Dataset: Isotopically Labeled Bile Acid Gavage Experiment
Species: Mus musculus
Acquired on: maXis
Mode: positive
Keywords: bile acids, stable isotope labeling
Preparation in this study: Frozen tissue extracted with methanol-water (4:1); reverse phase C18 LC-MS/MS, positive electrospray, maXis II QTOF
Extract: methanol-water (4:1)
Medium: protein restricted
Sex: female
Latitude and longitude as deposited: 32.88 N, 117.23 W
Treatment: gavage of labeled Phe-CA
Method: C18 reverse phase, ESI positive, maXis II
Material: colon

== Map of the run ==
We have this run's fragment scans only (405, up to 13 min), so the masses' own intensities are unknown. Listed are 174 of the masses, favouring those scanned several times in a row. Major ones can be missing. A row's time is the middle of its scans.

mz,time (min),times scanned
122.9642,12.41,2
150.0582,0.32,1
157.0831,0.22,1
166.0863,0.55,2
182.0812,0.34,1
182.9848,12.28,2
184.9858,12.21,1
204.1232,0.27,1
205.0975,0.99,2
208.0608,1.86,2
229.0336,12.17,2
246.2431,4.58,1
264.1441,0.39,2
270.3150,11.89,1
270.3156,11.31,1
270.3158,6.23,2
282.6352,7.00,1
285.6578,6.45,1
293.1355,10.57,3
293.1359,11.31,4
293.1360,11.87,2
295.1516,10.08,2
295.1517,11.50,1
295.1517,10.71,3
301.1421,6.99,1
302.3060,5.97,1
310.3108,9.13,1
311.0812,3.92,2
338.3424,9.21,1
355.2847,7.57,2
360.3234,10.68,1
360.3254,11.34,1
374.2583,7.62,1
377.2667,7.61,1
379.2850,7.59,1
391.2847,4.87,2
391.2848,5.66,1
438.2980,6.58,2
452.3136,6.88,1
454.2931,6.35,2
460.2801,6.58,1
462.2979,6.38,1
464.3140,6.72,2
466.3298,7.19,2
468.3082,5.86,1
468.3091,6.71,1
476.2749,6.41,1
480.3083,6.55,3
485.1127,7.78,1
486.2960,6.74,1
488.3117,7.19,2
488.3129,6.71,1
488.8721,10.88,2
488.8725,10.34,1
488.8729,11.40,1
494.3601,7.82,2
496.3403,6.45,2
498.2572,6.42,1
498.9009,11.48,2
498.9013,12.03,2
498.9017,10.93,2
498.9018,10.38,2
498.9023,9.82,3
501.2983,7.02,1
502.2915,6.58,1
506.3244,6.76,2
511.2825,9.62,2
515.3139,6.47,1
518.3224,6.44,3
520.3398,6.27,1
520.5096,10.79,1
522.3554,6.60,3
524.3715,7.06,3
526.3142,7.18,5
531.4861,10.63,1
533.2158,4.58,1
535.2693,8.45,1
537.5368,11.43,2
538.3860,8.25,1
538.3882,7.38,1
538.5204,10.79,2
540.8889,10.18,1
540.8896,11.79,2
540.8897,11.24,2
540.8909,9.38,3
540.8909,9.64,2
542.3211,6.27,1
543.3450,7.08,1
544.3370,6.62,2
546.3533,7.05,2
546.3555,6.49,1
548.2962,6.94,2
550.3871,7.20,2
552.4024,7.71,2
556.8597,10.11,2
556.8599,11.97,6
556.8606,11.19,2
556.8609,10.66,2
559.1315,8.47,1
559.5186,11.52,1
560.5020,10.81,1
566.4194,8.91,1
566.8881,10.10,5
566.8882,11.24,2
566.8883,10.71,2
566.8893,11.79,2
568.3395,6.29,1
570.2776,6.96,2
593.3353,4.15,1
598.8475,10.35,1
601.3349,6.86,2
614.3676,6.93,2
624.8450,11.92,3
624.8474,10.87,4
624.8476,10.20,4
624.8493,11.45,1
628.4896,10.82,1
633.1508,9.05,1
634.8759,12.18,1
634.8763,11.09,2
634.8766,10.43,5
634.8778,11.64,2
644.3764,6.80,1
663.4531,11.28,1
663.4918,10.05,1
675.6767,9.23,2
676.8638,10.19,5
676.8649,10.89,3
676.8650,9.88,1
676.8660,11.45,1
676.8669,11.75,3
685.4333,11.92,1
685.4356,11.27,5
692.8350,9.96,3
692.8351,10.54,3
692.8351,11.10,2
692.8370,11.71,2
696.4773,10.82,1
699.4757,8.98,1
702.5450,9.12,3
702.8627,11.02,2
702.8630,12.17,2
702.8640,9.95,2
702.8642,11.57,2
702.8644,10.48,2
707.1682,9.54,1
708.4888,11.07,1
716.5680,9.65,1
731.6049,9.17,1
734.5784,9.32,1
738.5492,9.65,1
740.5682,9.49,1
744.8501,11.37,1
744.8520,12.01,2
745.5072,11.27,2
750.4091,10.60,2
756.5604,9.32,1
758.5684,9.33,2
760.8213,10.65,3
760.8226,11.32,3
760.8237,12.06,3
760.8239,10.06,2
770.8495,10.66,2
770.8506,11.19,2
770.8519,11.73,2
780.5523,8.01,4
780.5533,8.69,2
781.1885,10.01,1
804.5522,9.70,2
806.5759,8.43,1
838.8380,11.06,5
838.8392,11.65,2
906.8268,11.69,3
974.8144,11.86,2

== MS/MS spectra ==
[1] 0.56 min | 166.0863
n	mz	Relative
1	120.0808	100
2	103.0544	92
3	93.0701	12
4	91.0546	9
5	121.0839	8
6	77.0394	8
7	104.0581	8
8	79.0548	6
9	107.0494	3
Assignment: C9H11NO2, seen as [M+H]+. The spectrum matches Phenylalanine, NC(Cc1ccccc1)C(=O)O (MSI level 2).
Assigned peaks: 120.0808 = C8H10N+ phenylalanine immonium; 107.0494 = C7H7O+; 103.0544 = C8H7+; 93.0701 = C7H9+ from *Cc1ccccc1; 91.0546 = C7H7+ benzyl/tropylium; 79.0548 = C6H7+ from *c1ccccc1

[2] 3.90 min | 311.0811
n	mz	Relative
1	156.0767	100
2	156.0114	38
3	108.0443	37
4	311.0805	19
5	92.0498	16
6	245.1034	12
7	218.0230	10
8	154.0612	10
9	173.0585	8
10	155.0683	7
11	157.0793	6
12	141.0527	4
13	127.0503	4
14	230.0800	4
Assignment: Likely Sulfadimethoxine, COc1cc(NS(=O)(=O)c2ccc(N)cc2)nc(OC)n1 (C12H14N4O4S, [M+H]+). Confidence 0.79.
Ranked candidates for C12H14N4O4S [M+H]+: Sulfadimethoxine, COc1cc(NS(=O)(=O)c2ccc(N)cc2)nc(OC)n1 (0.79); sulphamoprine, COc1cc(OC)nc(NS(=O)(=O)c2ccc(N)cc2)n1 (0.09); Sulfadoxine, COc1ncnc(NS(=O)(=O)c2ccc(N)cc2)c1OC (0.05); something else (0.07)
Assigned peaks: 311.0805 = C12H15N4O4S+ (precursor); 245.1034 = C12H13N4O2+; 218.0230 = C6H8N3O4S+ from *S(=O)(=O)Nc1cc(OC)nc(OC)n1; 156.0767 = C6H10N3O2+ from *Nc1cc(OC)nc(OC)n1; 156.0114 = C6H6NO2S+ from *S(=O)(=O)c1ccc(N)cc1; 154.0612 = C6H8N3O2+ from *Nc1cc(OC)nc(OC)n1; 108.0443 = C6H6NO+; 92.0498 = C6H6N+ from *c1ccc(N)cc1

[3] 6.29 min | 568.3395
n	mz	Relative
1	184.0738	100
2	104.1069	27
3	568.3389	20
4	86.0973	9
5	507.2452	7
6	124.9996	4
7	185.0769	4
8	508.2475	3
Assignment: Fragments are those of a lysophosphatidylcholine. Mass fits LPC 22:6, C30H50NO7P, as [M+H]+.
Assigned peaks: 568.3389 = C30H51NO7P+ (precursor); 184.0738 = C5H15NO4P+; 124.9996 = C2H6O4P+; 104.1069 = C5H14NO+; 86.0973 = C5H12N+

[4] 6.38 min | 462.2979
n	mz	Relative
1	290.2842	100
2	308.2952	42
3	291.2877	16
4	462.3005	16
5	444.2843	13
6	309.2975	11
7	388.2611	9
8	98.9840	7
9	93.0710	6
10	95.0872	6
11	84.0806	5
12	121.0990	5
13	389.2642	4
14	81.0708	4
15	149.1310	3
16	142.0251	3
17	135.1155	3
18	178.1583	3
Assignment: Likely the lipid LPE O-18:3 (C23H44NO6P, [M+H]+). Confidence 0.84.
Assigned peaks: 462.3005 = C23H45NO6P+ (precursor); 388.2611 = C20H39NO4P+; 308.2952 = C20H38NO+; 290.2842 = C20H36N+; 98.9840 = H4O4P+; 84.0806 = C5H10N+

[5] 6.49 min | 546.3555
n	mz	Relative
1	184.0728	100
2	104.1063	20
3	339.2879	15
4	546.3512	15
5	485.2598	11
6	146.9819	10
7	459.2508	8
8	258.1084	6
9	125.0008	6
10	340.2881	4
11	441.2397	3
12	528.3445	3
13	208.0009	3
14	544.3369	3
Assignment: Likely the lipid LPC 20:3 (C28H52NO7P, [M+H]+). Confidence 0.72.
Assigned peaks: 546.3512 = C28H53NO7P+ (precursor); 459.2508 = C23H40O7P+; 184.0728 = C5H15NO4P+; 125.0008 = C2H6O4P+; 104.1063 = C5H14NO+

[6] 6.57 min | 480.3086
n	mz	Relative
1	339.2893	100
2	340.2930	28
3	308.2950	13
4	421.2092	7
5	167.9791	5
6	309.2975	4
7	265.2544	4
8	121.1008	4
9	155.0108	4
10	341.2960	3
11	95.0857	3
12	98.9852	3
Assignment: [M+H]+ of LPE 18:1, C23H46NO7P (rule-based lipid annotation).
Assigned peaks: 339.2893 = C21H39O3+; 308.2950 = C20H38NO+

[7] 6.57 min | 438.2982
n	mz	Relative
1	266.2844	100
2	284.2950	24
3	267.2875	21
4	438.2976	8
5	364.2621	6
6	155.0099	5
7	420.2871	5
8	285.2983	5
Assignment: [M+H]+ of LPE O-16:1, C21H44NO6P; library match, given at the level the spectrum supports.
Assigned peaks: 438.2976 = C21H45NO6P+ (precursor); 420.2871 = C21H43NO5P+; 364.2621 = C18H39NO4P+; 284.2950 = C18H38NO+; 266.2844 = C18H36N+; 155.0099 = C3H8O5P+

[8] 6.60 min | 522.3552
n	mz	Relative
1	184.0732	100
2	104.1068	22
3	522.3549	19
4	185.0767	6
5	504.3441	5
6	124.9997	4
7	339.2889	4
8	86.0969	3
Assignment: Fragments are those of a lysophosphatidylcholine. Mass fits LPC 18:1, C26H52NO7P, as [M+H]+.
Assigned peaks: 522.3549 = C26H53NO7P+ (precursor); 504.3441 = C26H51NO6P+; 184.0732 = C5H15NO4P+; 124.9997 = C2H6O4P+; 104.1068 = C5H14NO+

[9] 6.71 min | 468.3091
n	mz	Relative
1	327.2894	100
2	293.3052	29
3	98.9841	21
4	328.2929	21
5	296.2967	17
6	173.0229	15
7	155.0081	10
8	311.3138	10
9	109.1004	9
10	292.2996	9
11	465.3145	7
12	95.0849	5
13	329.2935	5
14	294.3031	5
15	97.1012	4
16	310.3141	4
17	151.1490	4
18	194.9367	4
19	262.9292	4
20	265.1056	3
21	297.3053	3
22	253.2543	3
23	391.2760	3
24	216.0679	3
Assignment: Lipid: LPE 17:0 (C22H46NO7P, [M+H]+).
Assigned peaks: 327.2894 = C20H39O3+; 292.2996 = C20H38N+; 109.1004 = C8H13+; 98.9841 = H4O4P+; 97.1012 = C7H13+; 95.0849 = C7H11+

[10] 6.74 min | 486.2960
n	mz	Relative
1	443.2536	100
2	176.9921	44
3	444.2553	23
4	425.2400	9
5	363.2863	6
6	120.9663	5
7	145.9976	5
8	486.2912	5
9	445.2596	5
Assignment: Likely the lipid LPE O-18:2 (C23H46NO6P, [M+Na]+). Confidence 0.89.
Assigned peaks: 486.2912 = C23H46NNaO6P+ (precursor); 443.2536 = C21H41NaO6P+; 363.2863 = C21H40NaO3+; 176.9921 = C3H7NaO5P+; 145.9976 = C2H6NNaO3P+

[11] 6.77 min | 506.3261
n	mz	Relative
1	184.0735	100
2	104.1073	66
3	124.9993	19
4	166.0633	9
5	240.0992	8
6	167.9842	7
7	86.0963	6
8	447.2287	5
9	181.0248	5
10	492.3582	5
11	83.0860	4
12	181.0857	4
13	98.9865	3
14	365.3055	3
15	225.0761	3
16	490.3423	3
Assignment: Level 3: LPC 17:2 | C25H48NO7P | [M+H]+.
Assigned peaks: 240.0992 = C8H19NO5P+; 184.0735 = C5H15NO4P+; 166.0633 = C5H13NO3P+; 124.9993 = C2H6O4P+; 104.1073 = C5H14NO+; 86.0963 = C5H12N+

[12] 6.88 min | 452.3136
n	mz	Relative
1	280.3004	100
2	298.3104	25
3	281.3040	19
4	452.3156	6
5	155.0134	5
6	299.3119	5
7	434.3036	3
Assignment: Tentatively the lipid LPE O-17:1 (C22H46NO6P, [M+H]+). Confidence 0.63.
Assigned peaks: 452.3156 = C22H47NO6P+ (precursor); 298.3104 = C19H40NO+; 280.3004 = C19H38N+

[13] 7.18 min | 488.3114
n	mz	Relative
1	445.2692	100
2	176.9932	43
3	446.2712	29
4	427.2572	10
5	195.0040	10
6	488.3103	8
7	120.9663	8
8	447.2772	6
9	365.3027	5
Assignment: Likely the lipid LPE O-18:1 (C23H48NO6P, [M+Na]+). Confidence 0.72.
Assigned peaks: 488.3103 = C23H48NNaO6P+ (precursor); 445.2692 = C21H43NaO6P+; 427.2572 = C21H41NaO5P+; 365.3027 = C21H42NaO3+; 176.9932 = C3H7NaO5P+

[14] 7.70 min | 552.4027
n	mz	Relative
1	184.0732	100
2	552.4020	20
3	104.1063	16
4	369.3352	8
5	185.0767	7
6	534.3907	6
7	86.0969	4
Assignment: Lipid: LPC 20:0 (C28H58NO7P, [M+H]+).
Assigned peaks: 552.4020 = C28H59NO7P+ (precursor); 534.3907 = C28H57NO6P+; 369.3352 = C23H45O3+; 184.0732 = C5H15NO4P+; 104.1063 = C5H14NO+; 86.0969 = C5H12N+

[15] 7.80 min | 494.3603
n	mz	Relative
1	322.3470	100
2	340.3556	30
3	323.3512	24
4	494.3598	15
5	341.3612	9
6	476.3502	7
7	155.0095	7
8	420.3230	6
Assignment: LPE O-20:1, C25H52NO6P, [M+H]+ (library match).
Assigned peaks: 494.3598 = C25H53NO6P+ (precursor); 476.3502 = C25H51NO5P+; 420.3230 = C22H47NO4P+; 322.3470 = C22H44N+; 155.0095 = C3H8O5P+

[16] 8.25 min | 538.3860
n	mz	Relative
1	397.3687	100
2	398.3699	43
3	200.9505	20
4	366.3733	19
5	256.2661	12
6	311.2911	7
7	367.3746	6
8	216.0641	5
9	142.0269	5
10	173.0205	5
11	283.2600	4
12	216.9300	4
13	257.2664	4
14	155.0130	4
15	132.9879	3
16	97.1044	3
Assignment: Level 3: LPE 22:0 | C27H56NO7P | [M+H]+. Branching and the place of the chain on the backbone are not determined.
Assigned peaks: 397.3687 = C25H49O3+; 366.3733 = C24H48NO+; 216.0641 = C5H15NO6P+; 173.0205 = C3H10O6P+; 142.0269 = C2H9NO4P+

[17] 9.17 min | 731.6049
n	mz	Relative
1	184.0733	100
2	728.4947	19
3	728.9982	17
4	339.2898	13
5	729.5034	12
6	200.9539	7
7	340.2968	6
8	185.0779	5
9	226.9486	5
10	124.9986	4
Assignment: sphingomyelin; SM 36:1;O2; C41H83N2O6P; [M+H]+.
Assigned peaks: 339.2898 = C21H39O3+; 184.0733 = C5H15NO4P+

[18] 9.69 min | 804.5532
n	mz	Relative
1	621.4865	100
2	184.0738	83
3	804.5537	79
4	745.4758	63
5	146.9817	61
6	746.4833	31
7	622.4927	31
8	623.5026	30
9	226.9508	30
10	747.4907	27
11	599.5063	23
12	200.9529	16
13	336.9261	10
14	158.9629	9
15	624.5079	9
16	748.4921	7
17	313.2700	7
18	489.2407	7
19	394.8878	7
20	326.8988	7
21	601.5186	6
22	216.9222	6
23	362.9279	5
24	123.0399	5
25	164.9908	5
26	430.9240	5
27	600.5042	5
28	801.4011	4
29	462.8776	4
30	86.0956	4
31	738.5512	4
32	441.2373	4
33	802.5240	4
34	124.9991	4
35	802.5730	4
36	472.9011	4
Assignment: Tentatively the lipid PC 36:4 (C44H80NO8P, [M+Na]+). Confidence 0.59.
Assigned peaks: 804.5537 = C44H80NNaO8P+ (precursor); 746.4833 = C41H72NaO8P+•; 745.4758 = C41H71NaO8P+; 599.5063 = C42H65NO+•; 441.2373 = C21H39NaO6P+; 146.9817 = C2H5NaO4P+; 86.0956 = C5H12N+

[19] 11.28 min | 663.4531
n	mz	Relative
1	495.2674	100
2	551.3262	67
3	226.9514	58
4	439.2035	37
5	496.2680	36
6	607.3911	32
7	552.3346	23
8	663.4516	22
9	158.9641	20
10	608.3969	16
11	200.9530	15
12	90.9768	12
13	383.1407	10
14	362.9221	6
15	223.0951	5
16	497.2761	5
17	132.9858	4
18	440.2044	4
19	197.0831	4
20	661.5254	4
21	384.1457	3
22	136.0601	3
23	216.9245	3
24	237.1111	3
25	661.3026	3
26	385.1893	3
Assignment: Likely Tris(2,4-di-tert-butylphenyl)phosphate, CC(C)(C)c1ccc(OP(=O)(Oc2ccc(C(C)(C)C)cc2C(C)(C)C)Oc2ccc(C(C)(C)C)cc2C(C)(C)C)c(C(C)(C)C)c1 (C42H63O4P, [M+H]+). Confidence 0.80.
Ranked candidates for C42H63O4P [M+H]+: Tris(2,4-di-tert-butylphenyl)phosphate, CC(C)(C)c1ccc(OP(=O)(Oc2ccc(C(C)(C)C)cc2C(C)(C)C)Oc2ccc(C(C)(C)C)cc2C(C)(C)C)c(C(C)(C)C)c1 (0.80); something else (0.20)
Assigned peaks: 663.4516 = C42H64O4P+ (precursor); 608.3969 = C38H57O4P+•; 607.3911 = C38H56O4P+; 552.3346 = C34H49O4P+•; 495.2674 = C30H40O4P+; 439.2035 = C26H32O4P+; 383.1407 = C22H24O4P+

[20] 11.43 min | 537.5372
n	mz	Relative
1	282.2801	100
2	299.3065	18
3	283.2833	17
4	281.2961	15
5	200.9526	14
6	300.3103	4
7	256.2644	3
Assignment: [M+H]+ of C34H68N2O2; a weak lead is N-[2-(hexadecanoylamino)ethyl]hexadecanamide, CCCCCCCCCCCCCCCC(=O)NCCNC(=O)CCCCCCCCCCCCCCC or something close to it. Confidence 0.67.
Assigned peaks: 299.3065 = C18H39N2O+; 282.2801 = C18H36NO+; 281.2961 = C18H37N2+

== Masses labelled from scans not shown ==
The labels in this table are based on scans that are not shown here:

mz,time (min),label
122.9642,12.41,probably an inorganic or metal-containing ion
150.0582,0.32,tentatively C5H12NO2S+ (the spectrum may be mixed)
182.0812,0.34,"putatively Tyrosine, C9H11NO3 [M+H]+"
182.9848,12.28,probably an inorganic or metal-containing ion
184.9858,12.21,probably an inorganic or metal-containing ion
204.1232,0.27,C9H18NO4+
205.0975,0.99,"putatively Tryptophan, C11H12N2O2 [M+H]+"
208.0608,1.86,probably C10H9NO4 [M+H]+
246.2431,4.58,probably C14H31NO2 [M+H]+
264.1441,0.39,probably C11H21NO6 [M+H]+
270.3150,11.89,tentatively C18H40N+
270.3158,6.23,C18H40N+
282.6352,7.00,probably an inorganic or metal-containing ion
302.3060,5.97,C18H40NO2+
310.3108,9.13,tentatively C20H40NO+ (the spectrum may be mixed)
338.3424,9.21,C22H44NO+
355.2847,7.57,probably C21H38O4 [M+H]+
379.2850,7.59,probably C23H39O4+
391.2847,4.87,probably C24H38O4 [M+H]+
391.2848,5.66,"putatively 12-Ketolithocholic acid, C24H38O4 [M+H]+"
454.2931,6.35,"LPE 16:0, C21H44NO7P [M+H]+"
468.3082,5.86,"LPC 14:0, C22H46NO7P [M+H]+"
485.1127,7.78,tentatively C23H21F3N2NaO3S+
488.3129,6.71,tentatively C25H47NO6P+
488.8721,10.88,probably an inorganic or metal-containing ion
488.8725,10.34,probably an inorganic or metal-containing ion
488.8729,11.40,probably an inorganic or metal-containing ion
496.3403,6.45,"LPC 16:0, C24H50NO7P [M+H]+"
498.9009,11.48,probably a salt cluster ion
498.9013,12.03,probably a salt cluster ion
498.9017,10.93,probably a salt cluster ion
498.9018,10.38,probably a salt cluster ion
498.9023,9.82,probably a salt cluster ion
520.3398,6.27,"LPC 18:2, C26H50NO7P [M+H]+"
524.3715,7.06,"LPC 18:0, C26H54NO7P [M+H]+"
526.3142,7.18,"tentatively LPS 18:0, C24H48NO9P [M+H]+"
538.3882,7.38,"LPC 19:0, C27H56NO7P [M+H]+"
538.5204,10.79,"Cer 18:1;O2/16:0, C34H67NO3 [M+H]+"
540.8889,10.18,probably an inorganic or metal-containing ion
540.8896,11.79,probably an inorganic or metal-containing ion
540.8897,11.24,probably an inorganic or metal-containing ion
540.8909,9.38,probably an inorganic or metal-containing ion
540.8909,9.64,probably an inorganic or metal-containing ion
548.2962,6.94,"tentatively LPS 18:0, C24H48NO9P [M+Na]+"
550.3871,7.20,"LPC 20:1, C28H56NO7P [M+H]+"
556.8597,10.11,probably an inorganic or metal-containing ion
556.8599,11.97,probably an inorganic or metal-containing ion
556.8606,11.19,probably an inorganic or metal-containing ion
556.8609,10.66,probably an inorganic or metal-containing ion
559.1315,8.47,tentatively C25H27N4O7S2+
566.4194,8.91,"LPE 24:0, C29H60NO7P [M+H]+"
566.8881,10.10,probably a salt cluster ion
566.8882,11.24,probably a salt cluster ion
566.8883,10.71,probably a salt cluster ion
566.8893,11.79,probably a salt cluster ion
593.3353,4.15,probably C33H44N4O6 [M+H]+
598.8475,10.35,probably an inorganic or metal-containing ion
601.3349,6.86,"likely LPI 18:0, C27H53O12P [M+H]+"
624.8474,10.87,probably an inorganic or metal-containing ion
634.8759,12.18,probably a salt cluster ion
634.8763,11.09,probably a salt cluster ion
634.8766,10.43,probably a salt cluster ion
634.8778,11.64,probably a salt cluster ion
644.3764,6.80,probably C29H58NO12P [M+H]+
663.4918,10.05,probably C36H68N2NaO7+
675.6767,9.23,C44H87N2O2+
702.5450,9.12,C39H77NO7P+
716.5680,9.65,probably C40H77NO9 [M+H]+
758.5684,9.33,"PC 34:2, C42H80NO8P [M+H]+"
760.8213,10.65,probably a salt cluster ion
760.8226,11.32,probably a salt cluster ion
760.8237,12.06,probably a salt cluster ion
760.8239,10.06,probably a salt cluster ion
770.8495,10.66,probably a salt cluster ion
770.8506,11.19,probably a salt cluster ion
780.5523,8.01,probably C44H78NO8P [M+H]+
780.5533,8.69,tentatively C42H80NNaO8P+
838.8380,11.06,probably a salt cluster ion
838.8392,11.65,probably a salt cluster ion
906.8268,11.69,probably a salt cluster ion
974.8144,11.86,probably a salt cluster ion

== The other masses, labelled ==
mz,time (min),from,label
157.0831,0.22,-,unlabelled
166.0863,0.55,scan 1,"putatively Phenylalanine, C9H11NO2 [M+H]+"
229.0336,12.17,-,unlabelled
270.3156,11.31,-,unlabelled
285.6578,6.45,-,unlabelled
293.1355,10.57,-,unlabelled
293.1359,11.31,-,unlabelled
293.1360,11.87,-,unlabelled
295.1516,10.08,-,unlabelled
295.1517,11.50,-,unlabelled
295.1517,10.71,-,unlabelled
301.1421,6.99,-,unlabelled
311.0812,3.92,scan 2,"likely Sulfadimethoxine, C12H14N4O4S [M+H]+, often an added standard"
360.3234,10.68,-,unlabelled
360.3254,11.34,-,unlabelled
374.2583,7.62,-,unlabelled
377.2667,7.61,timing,probably [M+Na]+ of the molecule that gives 355.2847 (C21H38O4)
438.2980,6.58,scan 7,"putatively LPE O-16:1, C21H44NO6P [M+H]+"
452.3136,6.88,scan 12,"tentatively LPE O-17:1, C22H46NO6P [M+H]+"
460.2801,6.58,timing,probably [M+Na]+ of the molecule that gives 438.2980 (putatively LPE O-16:1)
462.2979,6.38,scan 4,"likely LPE O-18:3, C23H44NO6P [M+H]+"
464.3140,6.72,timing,probably [M+H]+ of the molecule that gives 486.2960 (likely LPE O-18:2)
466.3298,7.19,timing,probably [M+H]+ of the molecule that gives 488.3117 (likely LPE O-18:1)
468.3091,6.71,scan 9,"LPE 17:0, C22H46NO7P [M+H]+"
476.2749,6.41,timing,probably [M+Na]+ of the molecule that gives 454.2931 (LPE 16:0)
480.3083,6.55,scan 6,"LPE 18:1, C23H46NO7P [M+H]+"
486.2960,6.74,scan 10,"likely LPE O-18:2, C23H46NO6P [M+Na]+"
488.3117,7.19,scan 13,"likely LPE O-18:1, C23H48NO6P [M+Na]+"
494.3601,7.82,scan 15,"putatively LPE O-20:1, C25H52NO6P [M+H]+"
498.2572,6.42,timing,probably [M+2Na-H]+ of the molecule that gives 454.2931 (LPE 16:0)
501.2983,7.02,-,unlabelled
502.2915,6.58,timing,probably [M+Na]+ of the molecule that gives 480.3083 (LPE 18:1)
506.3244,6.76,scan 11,"LPC 17:2, C25H48NO7P [M+H]+"
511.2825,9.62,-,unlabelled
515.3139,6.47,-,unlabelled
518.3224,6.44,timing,probably [M+Na]+ of the molecule that gives 496.3403 (LPC 16:0)
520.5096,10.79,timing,probably [M+H-H2O]+ of the molecule that gives 538.5204 (Cer 18:1;O2/16:0)
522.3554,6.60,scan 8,"LPC 18:1, C26H52NO7P [M+H]+"
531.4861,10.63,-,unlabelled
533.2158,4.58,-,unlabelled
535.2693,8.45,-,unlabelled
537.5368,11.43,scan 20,"tentatively N-[2-(hexadecanoylamino)ethyl]hexadecanamide or an isomer, C34H68N2O2 [M+H]+, usually a lab contaminant"
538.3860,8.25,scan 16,"LPE 22:0, C27H56NO7P [M+H]+"
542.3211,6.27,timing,probably [M+Na]+ of the molecule that gives 520.3398 (LPC 18:2)
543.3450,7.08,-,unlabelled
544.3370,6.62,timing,probably [M+Na]+ of the molecule that gives 522.3554 (LPC 18:1)
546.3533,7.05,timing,probably [M+Na]+ of the molecule that gives 524.3715 (LPC 18:0)
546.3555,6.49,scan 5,"likely LPC 20:3, C28H52NO7P [M+H]+"
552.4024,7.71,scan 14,"LPC 20:0, C28H58NO7P [M+H]+"
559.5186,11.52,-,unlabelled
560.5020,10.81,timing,probably [M+Na]+ of the molecule that gives 538.5204 (Cer 18:1;O2/16:0)
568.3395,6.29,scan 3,"LPC 22:6, C30H50NO7P [M+H]+"
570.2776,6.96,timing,probably [M+2Na-H]+ of the molecule that gives 548.2962 (tentatively LPS 18:0)
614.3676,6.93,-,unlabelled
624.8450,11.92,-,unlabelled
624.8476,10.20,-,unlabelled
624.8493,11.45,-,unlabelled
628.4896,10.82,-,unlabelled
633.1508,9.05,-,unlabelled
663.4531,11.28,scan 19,"likely Tris(2,4-di-tert-butylphenyl)phosphate, C42H63O4P [M+H]+, usually a lab contaminant"
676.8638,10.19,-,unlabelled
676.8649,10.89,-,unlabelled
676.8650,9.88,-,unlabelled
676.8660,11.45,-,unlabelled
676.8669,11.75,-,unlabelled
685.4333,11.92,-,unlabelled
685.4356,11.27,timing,"probably [M+Na]+ of the molecule that gives 663.4531 (likely Tris(2,4-di-tert-butylphenyl)phosphate), usually a lab contaminant"
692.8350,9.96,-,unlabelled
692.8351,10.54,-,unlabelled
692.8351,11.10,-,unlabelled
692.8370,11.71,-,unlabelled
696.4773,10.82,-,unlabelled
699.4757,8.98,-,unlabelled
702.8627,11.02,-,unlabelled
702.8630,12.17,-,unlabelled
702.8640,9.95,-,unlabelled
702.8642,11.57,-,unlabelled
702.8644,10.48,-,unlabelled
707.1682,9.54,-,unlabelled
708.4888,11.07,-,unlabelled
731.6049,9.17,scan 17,"SM 36:1;O2, C41H83N2O6P [M+H]+"
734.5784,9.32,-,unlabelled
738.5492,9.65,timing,probably [M+Na]+ of the molecule that gives 716.5680 (C40H77NO9)
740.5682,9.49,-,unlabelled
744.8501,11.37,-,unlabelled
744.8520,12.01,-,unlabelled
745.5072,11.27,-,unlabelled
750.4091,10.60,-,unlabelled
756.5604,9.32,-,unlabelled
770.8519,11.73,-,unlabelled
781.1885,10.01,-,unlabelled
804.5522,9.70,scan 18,"tentatively PC 36:4, C44H80NO8P [M+Na]+"
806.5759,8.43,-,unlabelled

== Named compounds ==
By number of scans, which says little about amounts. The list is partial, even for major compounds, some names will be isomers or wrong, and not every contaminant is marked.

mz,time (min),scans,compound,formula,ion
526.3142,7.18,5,tentatively LPS 18:0,C24H48NO9P,[M+H]+
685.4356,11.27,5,"likely Tris(2,4-di-tert-butylphenyl)phosphate, usually a lab contaminant",C42H63O4P,probably [M+Na]+
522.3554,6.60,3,LPC 18:1,C26H52NO7P,[M+H]+
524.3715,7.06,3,LPC 18:0,C26H54NO7P,[M+H]+
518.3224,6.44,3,LPC 16:0,C24H50NO7P,probably [M+Na]+
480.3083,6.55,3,LPE 18:1,C23H46NO7P,[M+H]+
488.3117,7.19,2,likely LPE O-18:1,C23H48NO6P,[M+Na]+
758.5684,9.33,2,PC 34:2,C42H80NO8P,[M+H]+
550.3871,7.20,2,LPC 20:1,C28H56NO7P,[M+H]+
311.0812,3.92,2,"likely Sulfadimethoxine, often an added standard",C12H14N4O4S,[M+H]+
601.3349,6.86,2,likely LPI 18:0,C27H53O12P,[M+H]+
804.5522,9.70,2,tentatively PC 36:4,C44H80NO8P,[M+Na]+
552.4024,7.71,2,LPC 20:0,C28H58NO7P,[M+H]+
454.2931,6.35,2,LPE 16:0,C21H44NO7P,[M+H]+
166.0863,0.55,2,putatively Phenylalanine,C9H11NO2,[M+H]+
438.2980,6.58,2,putatively LPE O-16:1,C21H44NO6P,[M+H]+
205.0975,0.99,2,putatively Tryptophan,C11H12N2O2,[M+H]+
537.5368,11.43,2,"tentatively N-[2-(hexadecanoylamino)ethyl]hexadecanamide or an isomer, usually a lab contaminant",C34H68N2O2,[M+H]+
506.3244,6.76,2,LPC 17:2,C25H48NO7P,[M+H]+
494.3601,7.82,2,putatively LPE O-20:1,C25H52NO6P,[M+H]+
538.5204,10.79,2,Cer 18:1;O2/16:0,C34H67NO3,[M+H]+
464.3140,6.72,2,likely LPE O-18:2,C23H46NO6P,probably [M+H]+
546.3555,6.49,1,likely LPC 20:3,C28H52NO7P,[M+H]+
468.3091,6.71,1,LPE 17:0,C22H46NO7P,[M+H]+
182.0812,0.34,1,putatively Tyrosine,C9H11NO3,[M+H]+
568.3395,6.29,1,LPC 22:6,C30H50NO7P,[M+H]+
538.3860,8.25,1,LPE 22:0,C27H56NO7P,[M+H]+
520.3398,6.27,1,LPC 18:2,C26H50NO7P,[M+H]+
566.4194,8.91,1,LPE 24:0,C29H60NO7P,[M+H]+
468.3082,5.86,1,LPC 14:0,C22H46NO7P,[M+H]+
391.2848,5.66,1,putatively 12-Ketolithocholic acid,C24H38O4,[M+H]+
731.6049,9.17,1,SM 36:1;O2,C41H83N2O6P,[M+H]+
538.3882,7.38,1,LPC 19:0,C27H56NO7P,[M+H]+
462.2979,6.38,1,likely LPE O-18:3,C23H44NO6P,[M+H]+
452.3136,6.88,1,tentatively LPE O-17:1,C22H46NO6P,[M+H]+